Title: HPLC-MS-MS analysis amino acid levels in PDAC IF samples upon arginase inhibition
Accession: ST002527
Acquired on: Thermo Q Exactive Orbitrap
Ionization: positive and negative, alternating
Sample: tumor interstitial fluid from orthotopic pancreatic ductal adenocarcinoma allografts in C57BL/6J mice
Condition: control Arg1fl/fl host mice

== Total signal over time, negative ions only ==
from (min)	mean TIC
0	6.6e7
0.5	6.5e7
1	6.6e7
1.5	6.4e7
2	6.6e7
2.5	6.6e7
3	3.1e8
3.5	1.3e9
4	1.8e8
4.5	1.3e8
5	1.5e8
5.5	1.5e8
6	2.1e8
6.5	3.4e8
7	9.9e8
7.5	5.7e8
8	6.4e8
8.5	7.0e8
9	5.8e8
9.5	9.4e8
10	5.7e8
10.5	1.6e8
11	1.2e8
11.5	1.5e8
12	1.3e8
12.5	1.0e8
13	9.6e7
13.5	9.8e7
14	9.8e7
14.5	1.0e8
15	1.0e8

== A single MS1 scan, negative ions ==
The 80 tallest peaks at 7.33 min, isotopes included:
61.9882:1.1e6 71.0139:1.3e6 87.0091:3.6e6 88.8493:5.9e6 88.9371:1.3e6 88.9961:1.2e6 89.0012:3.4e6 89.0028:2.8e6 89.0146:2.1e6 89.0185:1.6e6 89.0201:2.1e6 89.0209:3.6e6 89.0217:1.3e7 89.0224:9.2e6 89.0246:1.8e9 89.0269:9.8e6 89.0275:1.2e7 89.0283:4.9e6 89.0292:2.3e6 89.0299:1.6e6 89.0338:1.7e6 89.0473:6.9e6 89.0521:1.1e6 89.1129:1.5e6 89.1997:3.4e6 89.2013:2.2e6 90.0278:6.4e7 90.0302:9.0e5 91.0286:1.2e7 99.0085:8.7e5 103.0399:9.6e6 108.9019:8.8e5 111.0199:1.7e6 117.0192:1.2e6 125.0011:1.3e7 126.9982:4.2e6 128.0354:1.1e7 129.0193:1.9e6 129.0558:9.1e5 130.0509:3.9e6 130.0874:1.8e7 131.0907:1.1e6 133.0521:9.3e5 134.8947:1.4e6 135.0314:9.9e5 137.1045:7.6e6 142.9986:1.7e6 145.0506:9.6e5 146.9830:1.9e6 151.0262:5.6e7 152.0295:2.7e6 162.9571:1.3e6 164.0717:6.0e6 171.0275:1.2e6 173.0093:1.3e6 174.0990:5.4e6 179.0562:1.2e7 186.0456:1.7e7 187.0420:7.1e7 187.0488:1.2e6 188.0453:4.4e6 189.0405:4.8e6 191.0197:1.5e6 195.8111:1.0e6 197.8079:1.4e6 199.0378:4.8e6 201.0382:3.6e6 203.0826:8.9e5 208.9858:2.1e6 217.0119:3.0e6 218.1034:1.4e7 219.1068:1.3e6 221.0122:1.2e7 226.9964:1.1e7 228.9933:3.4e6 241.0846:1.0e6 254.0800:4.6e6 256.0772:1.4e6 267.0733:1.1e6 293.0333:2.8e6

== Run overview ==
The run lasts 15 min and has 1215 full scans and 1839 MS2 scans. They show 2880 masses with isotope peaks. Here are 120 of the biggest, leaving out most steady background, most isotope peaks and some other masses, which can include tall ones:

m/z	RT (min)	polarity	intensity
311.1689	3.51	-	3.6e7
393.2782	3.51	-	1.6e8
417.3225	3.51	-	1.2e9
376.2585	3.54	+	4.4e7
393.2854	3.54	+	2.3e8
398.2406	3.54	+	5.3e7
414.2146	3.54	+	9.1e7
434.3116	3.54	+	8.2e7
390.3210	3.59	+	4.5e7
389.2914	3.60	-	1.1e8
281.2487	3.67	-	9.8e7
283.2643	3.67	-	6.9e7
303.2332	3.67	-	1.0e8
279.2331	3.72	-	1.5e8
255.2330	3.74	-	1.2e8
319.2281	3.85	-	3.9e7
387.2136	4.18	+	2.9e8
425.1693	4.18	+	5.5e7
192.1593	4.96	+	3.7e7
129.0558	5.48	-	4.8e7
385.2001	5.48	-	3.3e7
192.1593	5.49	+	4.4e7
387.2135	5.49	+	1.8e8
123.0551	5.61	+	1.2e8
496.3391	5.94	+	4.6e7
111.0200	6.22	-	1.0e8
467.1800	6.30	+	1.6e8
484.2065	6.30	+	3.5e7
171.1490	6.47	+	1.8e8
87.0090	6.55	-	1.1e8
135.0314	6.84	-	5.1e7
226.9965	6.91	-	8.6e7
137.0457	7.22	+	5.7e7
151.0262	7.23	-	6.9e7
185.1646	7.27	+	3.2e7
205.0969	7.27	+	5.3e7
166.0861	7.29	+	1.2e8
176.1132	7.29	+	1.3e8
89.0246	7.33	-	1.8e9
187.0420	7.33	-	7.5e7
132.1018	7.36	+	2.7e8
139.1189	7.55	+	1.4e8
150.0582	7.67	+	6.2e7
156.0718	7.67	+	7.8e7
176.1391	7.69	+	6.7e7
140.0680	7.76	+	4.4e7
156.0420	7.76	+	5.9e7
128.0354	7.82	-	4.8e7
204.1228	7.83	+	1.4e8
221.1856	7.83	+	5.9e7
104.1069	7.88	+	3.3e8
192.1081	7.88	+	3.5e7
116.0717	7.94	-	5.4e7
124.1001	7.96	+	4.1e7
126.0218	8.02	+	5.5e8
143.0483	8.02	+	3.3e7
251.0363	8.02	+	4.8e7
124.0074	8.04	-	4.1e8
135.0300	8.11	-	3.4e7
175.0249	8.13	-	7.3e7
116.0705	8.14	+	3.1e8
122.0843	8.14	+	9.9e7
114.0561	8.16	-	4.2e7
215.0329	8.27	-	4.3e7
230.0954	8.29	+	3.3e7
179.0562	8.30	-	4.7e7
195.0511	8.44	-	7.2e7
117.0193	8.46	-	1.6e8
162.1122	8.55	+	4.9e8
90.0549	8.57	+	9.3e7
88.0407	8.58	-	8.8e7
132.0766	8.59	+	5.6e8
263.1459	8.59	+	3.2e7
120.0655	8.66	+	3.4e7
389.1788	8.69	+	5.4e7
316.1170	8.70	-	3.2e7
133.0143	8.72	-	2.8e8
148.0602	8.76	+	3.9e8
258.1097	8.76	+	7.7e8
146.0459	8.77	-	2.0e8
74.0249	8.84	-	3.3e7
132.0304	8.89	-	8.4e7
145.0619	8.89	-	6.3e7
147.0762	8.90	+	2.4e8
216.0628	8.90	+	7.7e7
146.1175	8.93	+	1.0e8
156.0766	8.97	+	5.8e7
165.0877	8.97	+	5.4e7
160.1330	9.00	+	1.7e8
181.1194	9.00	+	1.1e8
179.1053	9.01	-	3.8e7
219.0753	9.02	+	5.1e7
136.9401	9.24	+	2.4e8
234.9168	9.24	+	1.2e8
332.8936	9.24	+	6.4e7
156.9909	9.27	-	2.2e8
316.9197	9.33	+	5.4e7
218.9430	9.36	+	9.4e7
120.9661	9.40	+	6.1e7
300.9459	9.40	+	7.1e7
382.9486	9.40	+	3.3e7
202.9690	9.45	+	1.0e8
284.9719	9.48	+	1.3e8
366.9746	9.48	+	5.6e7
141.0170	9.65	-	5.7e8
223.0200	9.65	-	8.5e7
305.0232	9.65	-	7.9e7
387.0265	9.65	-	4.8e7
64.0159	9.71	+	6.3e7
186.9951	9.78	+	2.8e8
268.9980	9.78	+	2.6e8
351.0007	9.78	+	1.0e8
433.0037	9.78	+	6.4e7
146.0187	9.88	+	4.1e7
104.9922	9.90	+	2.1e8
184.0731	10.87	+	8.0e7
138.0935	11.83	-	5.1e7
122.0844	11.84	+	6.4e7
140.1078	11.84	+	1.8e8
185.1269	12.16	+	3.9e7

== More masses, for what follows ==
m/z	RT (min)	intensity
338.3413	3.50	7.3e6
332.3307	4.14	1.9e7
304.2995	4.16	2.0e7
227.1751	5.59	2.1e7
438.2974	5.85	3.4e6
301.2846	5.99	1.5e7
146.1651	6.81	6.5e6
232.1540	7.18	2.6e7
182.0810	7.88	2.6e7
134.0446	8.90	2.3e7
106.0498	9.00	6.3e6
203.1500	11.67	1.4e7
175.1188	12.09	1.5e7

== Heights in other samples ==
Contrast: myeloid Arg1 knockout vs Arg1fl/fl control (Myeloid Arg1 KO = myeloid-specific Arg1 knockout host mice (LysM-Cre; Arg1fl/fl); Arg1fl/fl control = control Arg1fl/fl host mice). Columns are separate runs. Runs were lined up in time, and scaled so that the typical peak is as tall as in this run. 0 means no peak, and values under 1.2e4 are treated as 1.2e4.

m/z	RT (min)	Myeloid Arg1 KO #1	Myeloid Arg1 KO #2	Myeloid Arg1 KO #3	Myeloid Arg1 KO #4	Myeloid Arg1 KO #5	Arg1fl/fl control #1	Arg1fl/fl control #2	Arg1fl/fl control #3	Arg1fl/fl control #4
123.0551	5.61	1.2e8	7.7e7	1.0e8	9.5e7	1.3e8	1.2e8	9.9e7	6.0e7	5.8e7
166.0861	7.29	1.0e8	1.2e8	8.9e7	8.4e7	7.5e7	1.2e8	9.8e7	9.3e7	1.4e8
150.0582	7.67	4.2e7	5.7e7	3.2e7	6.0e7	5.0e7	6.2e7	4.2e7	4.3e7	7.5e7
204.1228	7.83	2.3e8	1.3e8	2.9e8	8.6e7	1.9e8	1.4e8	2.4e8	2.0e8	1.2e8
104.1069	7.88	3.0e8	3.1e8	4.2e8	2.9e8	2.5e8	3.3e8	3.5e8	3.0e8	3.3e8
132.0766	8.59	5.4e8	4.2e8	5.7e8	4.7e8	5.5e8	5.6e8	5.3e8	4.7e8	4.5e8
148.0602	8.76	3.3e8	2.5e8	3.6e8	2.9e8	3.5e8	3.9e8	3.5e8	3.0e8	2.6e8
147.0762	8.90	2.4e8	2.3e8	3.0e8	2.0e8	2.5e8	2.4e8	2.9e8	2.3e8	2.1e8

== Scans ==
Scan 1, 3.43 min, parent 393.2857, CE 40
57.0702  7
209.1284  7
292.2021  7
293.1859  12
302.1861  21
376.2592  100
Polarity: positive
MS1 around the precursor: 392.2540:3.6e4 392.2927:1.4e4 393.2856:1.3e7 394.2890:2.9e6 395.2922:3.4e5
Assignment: Tentatively CC(C)(C)C(=O)Nc1cc(NC(=O)C(C)(C)C)cc(NC(=O)C(C)(C)C)c1 (C21H33N3O3, [M+NH4]+). Confidence 0.65. Likely class: Benzene and substituted derivatives.
Possible structures for C21H33N3O3 [M+NH4]+ (probability): CC(C)(C)C(=O)Nc1cc(NC(=O)C(C)(C)C)cc(NC(=O)C(C)(C)C)c1, p=65%; N-[3,5-bis(2-methylbutanoylamino)phenyl]-2-methylbutanamide, CCC(C)C(=O)Nc1cc(NC(=O)C(C)CC)cc(NC(=O)C(C)CC)c1, p=5%; not listed, p=30%
Fragment ions: 376.2592 C21H34N3O3+ (NH3 lost); 293.1859 C16H25N2O3+; 292.2021 C16H26N3O2+; 209.1284 C11H17N2O2+; 57.0702 C4H9+

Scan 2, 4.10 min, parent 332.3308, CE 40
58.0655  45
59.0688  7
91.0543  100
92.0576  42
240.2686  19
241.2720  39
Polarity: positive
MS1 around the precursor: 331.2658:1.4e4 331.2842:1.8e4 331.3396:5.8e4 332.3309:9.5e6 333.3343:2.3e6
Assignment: [M]+ of C23H42N: Benzyl-dimethyl-tetradecylammonium, CCCCCCCCCCCCCC[N+](C)(C)Cc1ccccc1, or an isomer much like it. Confidence 0.95. Likely class: Benzene and substituted derivatives.
Fragment ions: 240.2686 C16H34N+ (C7H8 lost); 91.0543 C7H7+; 58.0655 C3H8N+

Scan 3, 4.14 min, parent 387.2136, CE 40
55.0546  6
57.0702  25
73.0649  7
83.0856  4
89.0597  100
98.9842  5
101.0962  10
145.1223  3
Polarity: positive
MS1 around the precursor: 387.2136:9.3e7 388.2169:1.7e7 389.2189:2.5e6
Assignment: Tentatively bis[2-(2-butoxyethoxy)ethyl] hydrogen phosphate, CCCCOCCOCCOP(=O)(O)OCCOCCOCCCC (C16H35O8P, [M+H]+). Confidence 0.70. Likely class: Organic phosphoric acids and derivatives.
Possible structures for C16H35O8P [M+H]+ (probability): bis[2-(2-butoxyethoxy)ethyl] hydrogen phosphate, CCCCOCCOCCOP(=O)(O)OCCOCCOCCCC, p=70%; not listed, p=30%
Fragment ions: 101.0962 C6H13O+; 98.9842 H4O4P+; 89.0597 C4H9O2+; 73.0649 C4H9O+; 57.0702 C4H9+; 55.0546 C4H7+

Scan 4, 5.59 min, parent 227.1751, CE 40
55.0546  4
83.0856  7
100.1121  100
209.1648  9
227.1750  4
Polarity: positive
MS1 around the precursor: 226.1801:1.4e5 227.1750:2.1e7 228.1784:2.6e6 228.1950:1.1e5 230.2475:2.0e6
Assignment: Tentatively 1,8-diazacyclotetradecane-2,7-dione, O=C1CCCCC(=O)NCCCCCCN1 (C12H22N2O2, [M+H]+). Confidence 0.64.
Possible structures for C12H22N2O2 [M+H]+ (probability): 1,8-diazacyclotetradecane-2,7-dione, O=C1CCCCC(=O)NCCCCCCN1, p=64%; not listed, p=36%
Fragment ions: 227.1750 precursor; 209.1648 C12H21N2O+ (H2O lost); 100.1121 C6H14N+; 83.0856 C6H11+; 55.0546 C4H7+

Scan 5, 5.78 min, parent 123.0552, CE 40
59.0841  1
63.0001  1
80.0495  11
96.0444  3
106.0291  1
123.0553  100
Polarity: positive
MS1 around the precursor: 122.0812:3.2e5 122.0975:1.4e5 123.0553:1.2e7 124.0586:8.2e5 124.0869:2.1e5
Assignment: [M+H]+ of C6H6N2O: Nicotinamide, NC(=O)c1cccnc1. Confidence 0.91. Likely class: Pyridines and derivatives.
Possible structures for C6H6N2O [M+H]+ (probability): Nicotinamide, NC(=O)c1cccnc1, p=91%; not listed, p=9%
Fragment ions: 123.0553 precursor; 106.0291 C6H4NO+ (NH3 lost); 96.0444 C5H6NO+ (HCN lost); 80.0495 C5H6N+ (HNCO lost)

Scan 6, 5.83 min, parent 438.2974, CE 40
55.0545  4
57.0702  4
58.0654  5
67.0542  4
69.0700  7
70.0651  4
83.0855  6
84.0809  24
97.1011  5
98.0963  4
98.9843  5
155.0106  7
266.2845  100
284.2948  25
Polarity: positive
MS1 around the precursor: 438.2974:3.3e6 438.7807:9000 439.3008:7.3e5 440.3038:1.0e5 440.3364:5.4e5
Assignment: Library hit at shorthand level: LPE O-16:1 | C21H44NO6P | [M+H]+. (ether lysophosphatidylethanolamine).
Fragment ions: 284.2948 C18H38NO+; 266.2845 C18H36N+; 155.0106 C3H8O5P+; 98.9843 H4O4P+; 98.0963 C6H12N+; 97.1011 C7H13+; 84.0809 C5H10N+; 83.0855 C6H11+; 70.0651 C4H8N+

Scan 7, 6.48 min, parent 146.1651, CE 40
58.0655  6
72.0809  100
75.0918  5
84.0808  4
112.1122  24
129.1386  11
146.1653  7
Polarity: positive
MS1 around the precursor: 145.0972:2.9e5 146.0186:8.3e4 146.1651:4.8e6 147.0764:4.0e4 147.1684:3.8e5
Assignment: C7H19N3, seen as [M+H]+. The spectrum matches spermidine, NCCCCNCCCN (MSI level 2). (Organic nitrogen compounds / Organonitrogen compounds).
Fragment ions: 146.1653 precursor; 129.1386 C7H17N2+ (NH3 lost); 75.0918 C3H11N2+ (C4H9N lost); 72.0809 C4H10N+ (piece *CCCCN); 58.0655 C3H8N+ (C4H12N2 lost)

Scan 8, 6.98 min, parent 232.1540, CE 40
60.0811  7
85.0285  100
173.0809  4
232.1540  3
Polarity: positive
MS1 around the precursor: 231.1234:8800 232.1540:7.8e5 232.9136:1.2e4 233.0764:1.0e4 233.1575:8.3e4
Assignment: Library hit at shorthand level: CAR 4:0 | C11H22NO4 | [M]+. Compound class: acylcarnitine.
Fragment ions: 232.1540 precursor; 173.0809 C8H13O4+ (C3H9N lost); 85.0285 C4H5O2+; 60.0811 C3H10N+

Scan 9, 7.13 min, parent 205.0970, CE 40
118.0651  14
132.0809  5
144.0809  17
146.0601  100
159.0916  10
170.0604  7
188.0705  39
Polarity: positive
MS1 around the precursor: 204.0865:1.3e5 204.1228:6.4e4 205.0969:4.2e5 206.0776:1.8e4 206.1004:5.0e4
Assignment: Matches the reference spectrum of Tryptophan. Formula C11H12N2O2, ion [M+H]+, structure NC(Cc1c[nH]c2ccccc12)C(=O)O. (Organoheterocyclic compounds / Indoles and derivatives).
Fragment ions: 188.0705 C11H10NO2+ (NH3 lost); 170.0604 C11H8NO+ (H2O + NH3 lost); 159.0916 C10H11N2+ tryptophan immonium; 146.0601 C9H8NO+ (C2H5NO lost); 144.0809 C10H10N+ (CH3NO2 lost); 132.0809 C9H10N+ (piece *Cc1c[nH]c2ccccc12); 118.0651 C8H8N+ (piece *c1c[nH]c2ccccc12)

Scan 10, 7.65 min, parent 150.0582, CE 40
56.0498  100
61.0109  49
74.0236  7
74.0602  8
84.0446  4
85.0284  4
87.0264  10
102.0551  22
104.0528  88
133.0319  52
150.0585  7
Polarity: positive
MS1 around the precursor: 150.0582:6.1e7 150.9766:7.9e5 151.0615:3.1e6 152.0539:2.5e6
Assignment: Level 2: Methionine | C5H11NO2S | [M+H]+ | CSCCC(N)C(=O)O. (Organic acids and derivatives / Carboxylic acids and derivatives).
Fragment ions: 150.0585 precursor; 133.0319 C5H9O2S+ (NH3 lost); 104.0528 C4H10NS+ (CH2O2 lost); 102.0551 C4H8NO2+ (CH4S lost); 87.0264 C4H7S+ (CH5NO2 lost); 85.0284 C4H5O2+; 84.0446 C4H6NO+; 74.0602 C3H8NO+ (C2H4OS lost); 74.0236 C2H4NO2+ (C3H8S lost); 61.0109 C2H5S+ (C3H7NO2 lost); 56.0498 C3H6N+ (C2H6O2S lost)

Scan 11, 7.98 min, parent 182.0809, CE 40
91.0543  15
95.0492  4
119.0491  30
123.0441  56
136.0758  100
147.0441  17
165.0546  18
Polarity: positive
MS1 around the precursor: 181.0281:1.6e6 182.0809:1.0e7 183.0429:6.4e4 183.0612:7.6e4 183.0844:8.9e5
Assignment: [M+H]+, C9H11NO3, NC(Cc1ccc(O)cc1)C(=O)O, Tyrosine [level 2]. Belongs to Organic acids and derivatives / Carboxylic acids and derivatives.
Fragment ions: 165.0546 C9H9O3+ (NH3 lost); 147.0441 C9H7O2+ (H2O + NH3 lost); 136.0758 C8H10NO+ (CH2O2 lost); 123.0441 C7H7O2+ (C2H5NO lost); 119.0491 C8H7O+ (CH5NO2 lost); 95.0492 C6H7O+ (C3H5NO2 lost); 91.0543 C7H7+ (C2H5NO3 lost)

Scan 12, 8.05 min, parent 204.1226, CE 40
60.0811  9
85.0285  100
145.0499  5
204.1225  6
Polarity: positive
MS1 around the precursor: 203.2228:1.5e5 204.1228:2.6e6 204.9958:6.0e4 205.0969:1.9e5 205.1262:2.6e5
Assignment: [M+H]+ of Acetylcarnitine (C9H17NO4); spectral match. CC(=O)OC(CC(=O)[O-])C[N+](C)(C)C In shorthand, CAR 2:0. Compound class: Fatty Acyls.
Fragment ions: 204.1225 precursor; 145.0499 C6H9O4+ (C3H9N lost); 85.0285 C4H5O2+ acylcarnitine marker; 60.0811 C3H10N+ protonated trimethylamine

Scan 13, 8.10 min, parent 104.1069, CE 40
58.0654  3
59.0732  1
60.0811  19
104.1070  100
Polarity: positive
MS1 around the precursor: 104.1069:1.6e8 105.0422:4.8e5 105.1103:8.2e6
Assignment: [M]+ of C5H14NO: Choline, C[N+](C)(C)CCO. Confidence 0.93. Likely class: Organonitrogen compounds.
Possible structures for C5H14NO [M]+ (probability): Choline, C[N+](C)(C)CCO, p=93%; not listed, p=7%
Fragment ions: 104.1070 precursor; 60.0811 C3H10N+ protonated trimethylamine; 58.0654 C3H8N+ dimethyliminium

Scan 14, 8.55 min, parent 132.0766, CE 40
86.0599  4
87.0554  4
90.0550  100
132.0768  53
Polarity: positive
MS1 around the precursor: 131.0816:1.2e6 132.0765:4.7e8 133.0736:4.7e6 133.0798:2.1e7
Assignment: Likely Creatine, CN(CC(=O)O)C(=N)N (C4H9N3O2, [M+H]+). Confidence 0.88. Likely class: Carboxylic acids and derivatives.
Possible structures for C4H9N3O2 [M+H]+ (probability): Creatine, CN(CC(=O)O)C(=N)N, p=88%; not listed, p=12%
Fragment ions: 132.0768 precursor; 90.0550 C3H8NO2+ (CH2N2 lost)

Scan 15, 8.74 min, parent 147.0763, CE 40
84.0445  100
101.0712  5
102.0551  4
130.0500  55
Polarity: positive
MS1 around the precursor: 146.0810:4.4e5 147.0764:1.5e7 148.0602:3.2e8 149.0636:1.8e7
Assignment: Level 2: Glutamine | C5H10N2O3 | [M+H]+ | N=C(O)CCC(N)C(=O)O. Compound class: Organic acids and derivatives > Carboxylic acids and derivatives.
Fragment ions: 130.0500 C5H8NO3+ (NH3 lost); 102.0551 C4H8NO2+ (CH3NO lost); 101.0712 C4H9N2O+ (CH2O2 lost); 84.0445 C4H6NO+ (CH5NO2 lost)

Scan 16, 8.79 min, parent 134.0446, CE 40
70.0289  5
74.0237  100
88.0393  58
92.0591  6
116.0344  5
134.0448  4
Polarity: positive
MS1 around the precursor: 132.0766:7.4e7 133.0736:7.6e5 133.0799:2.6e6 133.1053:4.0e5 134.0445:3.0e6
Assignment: [M+H]+ of C4H7NO4: Aspartic acid, NC(CC(=O)O)C(=O)O. Confidence 0.97. Likely class: Carboxylic acids and derivatives.
Possible structures for C4H7NO4 [M+H]+ (probability): Aspartic acid, NC(CC(=O)O)C(=O)O, p=97%; not listed, p=3%
Fragment ions: 134.0448 precursor; 116.0344 C4H6NO3+ (H2O lost); 88.0393 C3H6NO2+ (CH2O2 lost); 74.0237 C2H4NO2+ (C2H4O2 lost); 70.0289 C3H4NO+ (CH2O2 + H2O lost)

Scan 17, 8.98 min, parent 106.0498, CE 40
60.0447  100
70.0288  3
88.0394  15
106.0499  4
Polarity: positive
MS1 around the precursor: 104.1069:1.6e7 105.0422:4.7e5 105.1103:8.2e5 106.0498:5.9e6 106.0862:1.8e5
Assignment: [M+H]+ of C3H7NO3: SERINE, NC(CO)C(=O)O. Confidence 0.92. Likely class: Carboxylic acids and derivatives.
Possible structures for C3H7NO3 [M+H]+ (probability): SERINE, NC(CO)C(=O)O, p=92%; not listed, p=8%
Fragment ions: 106.0499 precursor; 88.0394 C3H6NO2+ (H2O lost); 60.0447 C2H6NO+ (CH2O2 lost)

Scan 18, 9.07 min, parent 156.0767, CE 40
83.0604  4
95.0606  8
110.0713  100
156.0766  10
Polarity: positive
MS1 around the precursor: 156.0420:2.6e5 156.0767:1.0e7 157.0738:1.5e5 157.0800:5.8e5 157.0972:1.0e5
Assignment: C6H9N3O2, seen as [M+H]+. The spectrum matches histidine, NC(Cc1cnc[nH]1)C(=O)O (MSI level 2). Class: Carboxylic acids and derivatives.
Fragment ions: 156.0766 precursor; 110.0713 C5H8N3+ histidine immonium; 95.0606 C5H7N2+ (CH3NO2 lost); 83.0604 C4H7N2+ (piece *Cc1cnc[nH]1)

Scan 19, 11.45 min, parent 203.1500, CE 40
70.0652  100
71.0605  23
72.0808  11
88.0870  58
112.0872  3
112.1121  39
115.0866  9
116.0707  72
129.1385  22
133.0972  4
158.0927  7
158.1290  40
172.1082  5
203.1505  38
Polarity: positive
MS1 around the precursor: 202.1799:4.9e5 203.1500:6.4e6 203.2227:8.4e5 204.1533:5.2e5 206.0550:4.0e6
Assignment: Tentatively Symmetric dimethylarginine, CN=C(NC)NCCCC(N)C(=O)O (C8H18N4O2, [M+H]+). Confidence 0.52. Likely class: Carboxylic acids and derivatives.
Possible structures for C8H18N4O2 [M+H]+ (probability): Symmetric dimethylarginine, CN=C(NC)NCCCC(N)C(=O)O, p=52%; N,N-dimethylarginine, [H]N=C(NCCCC(N)C(=O)O)N(C)C, p=12%; not listed, p=36%
Fragment ions: 203.1505 precursor; 172.1082 C7H14N3O2+ (CH5N lost); 158.1290 C7H16N3O+ (CH3NO lost); 158.0927 C6H12N3O2+ (C2H7N lost); 133.0972 C5H13N2O2+ (C3H6N2 lost); 129.1385 C7H17N2+ (CH2N2O2 lost); 116.0707 C5H10NO2+ (C3H9N3 lost); 115.0866 C5H11N2O+ (C3H8N2O lost); 112.1121 C7H14N+ (CH5N3O2 lost); 88.0870 C3H10N3+; 72.0808 C4H10N+; 71.0605 C3H7N2+; 70.0652 C4H8N+

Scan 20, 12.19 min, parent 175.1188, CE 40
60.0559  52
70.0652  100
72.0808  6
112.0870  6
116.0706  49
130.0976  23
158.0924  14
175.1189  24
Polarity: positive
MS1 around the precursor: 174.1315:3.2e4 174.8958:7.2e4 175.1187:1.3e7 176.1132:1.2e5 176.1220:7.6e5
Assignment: Putatively Arginine (C6H14N4O2, [M+H]+): N=C(N)NCCCC(N)C(=O)O. (Organic acids and derivatives > Carboxylic acids and derivatives).
Fragment ions: 175.1189 precursor; 158.0924 C6H12N3O2+ (NH3 lost); 130.0976 C5H12N3O+ (CH3NO lost); 116.0706 C5H10NO2+ (piece *CCCC(N)C(=O)O); 112.0870 C5H10N3+ (CH5NO2 lost); 72.0808 C4H10N+; 70.0652 C4H8N+

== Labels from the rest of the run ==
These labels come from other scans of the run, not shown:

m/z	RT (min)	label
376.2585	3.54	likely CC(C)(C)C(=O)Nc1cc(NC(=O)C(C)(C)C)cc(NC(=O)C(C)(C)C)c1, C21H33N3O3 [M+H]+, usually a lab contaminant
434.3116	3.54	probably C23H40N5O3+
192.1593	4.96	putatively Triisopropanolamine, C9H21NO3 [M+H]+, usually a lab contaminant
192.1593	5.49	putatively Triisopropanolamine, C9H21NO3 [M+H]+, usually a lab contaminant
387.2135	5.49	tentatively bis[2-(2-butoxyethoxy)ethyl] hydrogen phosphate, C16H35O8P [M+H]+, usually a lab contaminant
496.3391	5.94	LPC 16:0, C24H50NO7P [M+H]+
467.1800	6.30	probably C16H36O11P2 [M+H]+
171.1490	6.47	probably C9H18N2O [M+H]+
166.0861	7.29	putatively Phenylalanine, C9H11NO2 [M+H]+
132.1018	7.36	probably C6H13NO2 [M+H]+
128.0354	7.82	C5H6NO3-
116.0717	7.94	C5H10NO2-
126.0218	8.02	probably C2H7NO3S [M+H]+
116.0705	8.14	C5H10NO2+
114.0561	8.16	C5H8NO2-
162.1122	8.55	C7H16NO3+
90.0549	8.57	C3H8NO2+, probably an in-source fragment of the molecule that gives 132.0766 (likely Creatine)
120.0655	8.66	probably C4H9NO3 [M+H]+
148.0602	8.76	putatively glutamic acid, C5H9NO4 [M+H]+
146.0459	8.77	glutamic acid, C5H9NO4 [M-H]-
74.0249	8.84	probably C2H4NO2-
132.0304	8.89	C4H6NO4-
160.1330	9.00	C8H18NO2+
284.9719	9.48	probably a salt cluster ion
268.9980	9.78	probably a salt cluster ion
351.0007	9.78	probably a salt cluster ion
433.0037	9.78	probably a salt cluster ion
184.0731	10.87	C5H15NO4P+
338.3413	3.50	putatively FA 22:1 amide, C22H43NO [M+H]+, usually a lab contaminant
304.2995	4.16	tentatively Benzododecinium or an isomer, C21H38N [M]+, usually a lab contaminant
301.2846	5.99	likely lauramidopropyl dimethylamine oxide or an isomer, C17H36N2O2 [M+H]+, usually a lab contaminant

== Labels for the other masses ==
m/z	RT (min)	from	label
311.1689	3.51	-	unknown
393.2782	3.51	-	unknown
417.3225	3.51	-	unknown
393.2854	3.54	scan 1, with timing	probably [M+NH4]+ of the molecule that gives 376.2585 (C21H33N3O3), usually a lab contaminant
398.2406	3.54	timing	probably [M+Na]+ of the molecule that gives 376.2585 (C21H33N3O3), usually a lab contaminant
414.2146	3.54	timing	probably [M+K]+ of the molecule that gives 376.2585 (C21H33N3O3), usually a lab contaminant
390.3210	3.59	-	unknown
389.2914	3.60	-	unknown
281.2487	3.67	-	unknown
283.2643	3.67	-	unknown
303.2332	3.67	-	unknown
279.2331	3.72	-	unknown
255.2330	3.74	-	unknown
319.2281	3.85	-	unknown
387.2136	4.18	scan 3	tentatively bis[2-(2-butoxyethoxy)ethyl] hydrogen phosphate, C16H35O8P [M+H]+, usually a lab contaminant
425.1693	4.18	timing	probably [M+K]+ of the molecule that gives 387.2136 (C16H35O8P), usually a lab contaminant
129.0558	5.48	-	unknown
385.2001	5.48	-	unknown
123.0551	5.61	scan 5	Nicotinamide, C6H6N2O [M+H]+
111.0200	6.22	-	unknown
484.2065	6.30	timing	probably [M+NH4]+ of the molecule that gives 467.1800 (C16H36O11P2)
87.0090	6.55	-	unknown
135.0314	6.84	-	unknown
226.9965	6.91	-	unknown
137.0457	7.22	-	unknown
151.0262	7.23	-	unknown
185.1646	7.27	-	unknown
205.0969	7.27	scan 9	putatively Tryptophan, C11H12N2O2 [M+H]+
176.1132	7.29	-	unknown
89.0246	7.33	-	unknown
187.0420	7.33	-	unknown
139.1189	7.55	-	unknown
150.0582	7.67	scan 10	putatively Methionine, C5H11NO2S [M+H]+
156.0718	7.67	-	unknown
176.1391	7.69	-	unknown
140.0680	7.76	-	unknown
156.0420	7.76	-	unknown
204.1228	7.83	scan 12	putatively Acetylcarnitine, C9H17NO4 [M+H]+
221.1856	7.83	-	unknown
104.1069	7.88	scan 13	Choline, C5H14NO [M]+
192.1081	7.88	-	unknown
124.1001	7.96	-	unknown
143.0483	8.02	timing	probably [M+NH4]+ of the molecule that gives 126.0218 (C2H7NO3S)
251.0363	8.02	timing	probably [2M+H]+ of the molecule that gives 126.0218 (C2H7NO3S)
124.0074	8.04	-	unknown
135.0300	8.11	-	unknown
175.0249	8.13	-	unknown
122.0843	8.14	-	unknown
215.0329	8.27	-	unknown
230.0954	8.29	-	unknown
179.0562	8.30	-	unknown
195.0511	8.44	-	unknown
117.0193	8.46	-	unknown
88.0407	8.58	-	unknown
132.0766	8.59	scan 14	likely Creatine, C4H9N3O2 [M+H]+
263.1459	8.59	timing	probably [2M+H]+ of the molecule that gives 132.0766 (likely Creatine)
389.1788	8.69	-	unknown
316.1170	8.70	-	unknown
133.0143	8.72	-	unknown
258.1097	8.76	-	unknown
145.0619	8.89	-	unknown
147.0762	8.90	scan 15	putatively Glutamine, C5H10N2O3 [M+H]+
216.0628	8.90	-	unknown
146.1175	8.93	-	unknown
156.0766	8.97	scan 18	putatively histidine, C6H9N3O2 [M+H]+
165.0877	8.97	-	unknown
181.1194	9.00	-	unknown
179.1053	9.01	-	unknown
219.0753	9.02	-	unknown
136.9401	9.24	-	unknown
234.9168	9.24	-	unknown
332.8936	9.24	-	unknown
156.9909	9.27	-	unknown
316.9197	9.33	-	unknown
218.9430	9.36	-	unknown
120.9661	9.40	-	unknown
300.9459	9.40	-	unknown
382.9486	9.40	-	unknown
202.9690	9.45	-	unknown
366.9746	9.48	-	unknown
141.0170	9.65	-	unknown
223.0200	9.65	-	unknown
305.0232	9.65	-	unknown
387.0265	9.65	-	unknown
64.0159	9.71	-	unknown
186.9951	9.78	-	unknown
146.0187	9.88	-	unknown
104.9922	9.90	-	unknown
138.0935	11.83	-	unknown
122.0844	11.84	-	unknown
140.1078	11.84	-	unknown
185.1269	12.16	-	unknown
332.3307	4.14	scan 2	Benzyl-dimethyl-tetradecylammonium or an isomer, C23H42N [M]+, usually a lab contaminant
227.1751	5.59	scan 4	tentatively 1,8-diazacyclotetradecane-2,7-dione, C12H22N2O2 [M+H]+, usually a lab contaminant
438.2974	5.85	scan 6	putatively LPE O-16:1, C21H44NO6P [M+H]+
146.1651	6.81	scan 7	putatively spermidine, C7H19N3 [M+H]+
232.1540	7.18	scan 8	putatively CAR 4:0, C11H22NO4 [M]+
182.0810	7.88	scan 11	putatively Tyrosine, C9H11NO3 [M+H]+
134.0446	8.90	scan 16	Aspartic acid, C4H7NO4 [M+H]+
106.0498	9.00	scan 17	SERINE, C3H7NO3 [M+H]+
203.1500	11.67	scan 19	tentatively Symmetric dimethylarginine, C8H18N4O2 [M+H]+
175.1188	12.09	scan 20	putatively Arginine, C6H14N4O2 [M+H]+

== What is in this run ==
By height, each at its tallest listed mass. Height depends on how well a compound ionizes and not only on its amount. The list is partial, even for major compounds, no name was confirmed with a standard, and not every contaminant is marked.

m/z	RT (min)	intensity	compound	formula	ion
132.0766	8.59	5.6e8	likely Creatine	C4H9N3O2	[M+H]+
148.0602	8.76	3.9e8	putatively glutamic acid	C5H9NO4	[M+H]+
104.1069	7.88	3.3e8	Choline	C5H14NO	[M]+
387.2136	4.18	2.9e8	tentatively bis[2-(2-butoxyethoxy)ethyl] hydrogen phosphate, usually a lab contaminant	C16H35O8P	[M+H]+
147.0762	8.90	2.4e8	putatively Glutamine	C5H10N2O3	[M+H]+
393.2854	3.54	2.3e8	likely CC(C)(C)C(=O)Nc1cc(NC(=O)C(C)(C)C)cc(NC(=O)C(C)(C)C)c1, usually a lab contaminant	C21H33N3O3	probably [M+NH4]+
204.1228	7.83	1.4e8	putatively Acetylcarnitine	C9H17NO4	[M+H]+
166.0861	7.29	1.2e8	putatively Phenylalanine	C9H11NO2	[M+H]+
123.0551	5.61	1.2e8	Nicotinamide	C6H6N2O	[M+H]+
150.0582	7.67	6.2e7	putatively Methionine	C5H11NO2S	[M+H]+
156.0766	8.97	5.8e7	putatively histidine	C6H9N3O2	[M+H]+
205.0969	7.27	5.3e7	putatively Tryptophan	C11H12N2O2	[M+H]+
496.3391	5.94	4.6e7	LPC 16:0	C24H50NO7P	[M+H]+
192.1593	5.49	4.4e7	putatively Triisopropanolamine, usually a lab contaminant	C9H21NO3	[M+H]+
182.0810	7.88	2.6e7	putatively Tyrosine	C9H11NO3	[M+H]+
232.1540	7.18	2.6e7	putatively CAR 4:0	C11H22NO4	[M]+
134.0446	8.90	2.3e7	Aspartic acid	C4H7NO4	[M+H]+
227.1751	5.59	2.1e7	tentatively 1,8-diazacyclotetradecane-2,7-dione, usually a lab contaminant	C12H22N2O2	[M+H]+
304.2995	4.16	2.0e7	tentatively Benzododecinium or an isomer, usually a lab contaminant	C21H38N	[M]+
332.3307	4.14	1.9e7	Benzyl-dimethyl-tetradecylammonium or an isomer, usually a lab contaminant	C23H42N	[M]+
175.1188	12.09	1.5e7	putatively Arginine	C6H14N4O2	[M+H]+
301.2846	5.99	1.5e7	likely lauramidopropyl dimethylamine oxide or an isomer, usually a lab contaminant	C17H36N2O2	[M+H]+
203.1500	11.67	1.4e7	tentatively Symmetric dimethylarginine	C8H18N4O2	[M+H]+
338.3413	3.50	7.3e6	putatively FA 22:1 amide, usually a lab contaminant	C22H43NO	[M+H]+
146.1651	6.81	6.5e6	putatively spermidine	C7H19N3	[M+H]+
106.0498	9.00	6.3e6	SERINE	C3H7NO3	[M+H]+
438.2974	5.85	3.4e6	putatively LPE O-16:1	C21H44NO6P	[M+H]+

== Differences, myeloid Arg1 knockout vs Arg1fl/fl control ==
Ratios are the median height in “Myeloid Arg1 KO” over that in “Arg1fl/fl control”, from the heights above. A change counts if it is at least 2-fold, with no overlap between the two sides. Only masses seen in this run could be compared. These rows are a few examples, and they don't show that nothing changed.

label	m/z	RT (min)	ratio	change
Nicotinamide, C6H6N2O [M+H]+	123.0551	5.61	1.3	no clear difference
putatively Acetylcarnitine, C9H17NO4 [M+H]+	204.1228	7.83	1.1	no clear difference
likely Creatine, C4H9N3O2 [M+H]+	132.0766	8.59	1.1	no clear difference
putatively Glutamine, C5H10N2O3 [M+H]+	147.0762	8.90	1	no clear difference
putatively glutamic acid, C5H9NO4 [M+H]+	148.0602	8.76	1	no clear difference
putatively Methionine, C5H11NO2S [M+H]+	150.0582	7.67	0.95	no clear difference
Choline, C5H14NO [M]+	104.1069	7.88	0.91	no clear difference
putatively Phenylalanine, C9H11NO2 [M+H]+	166.0861	7.29	0.82	no clear difference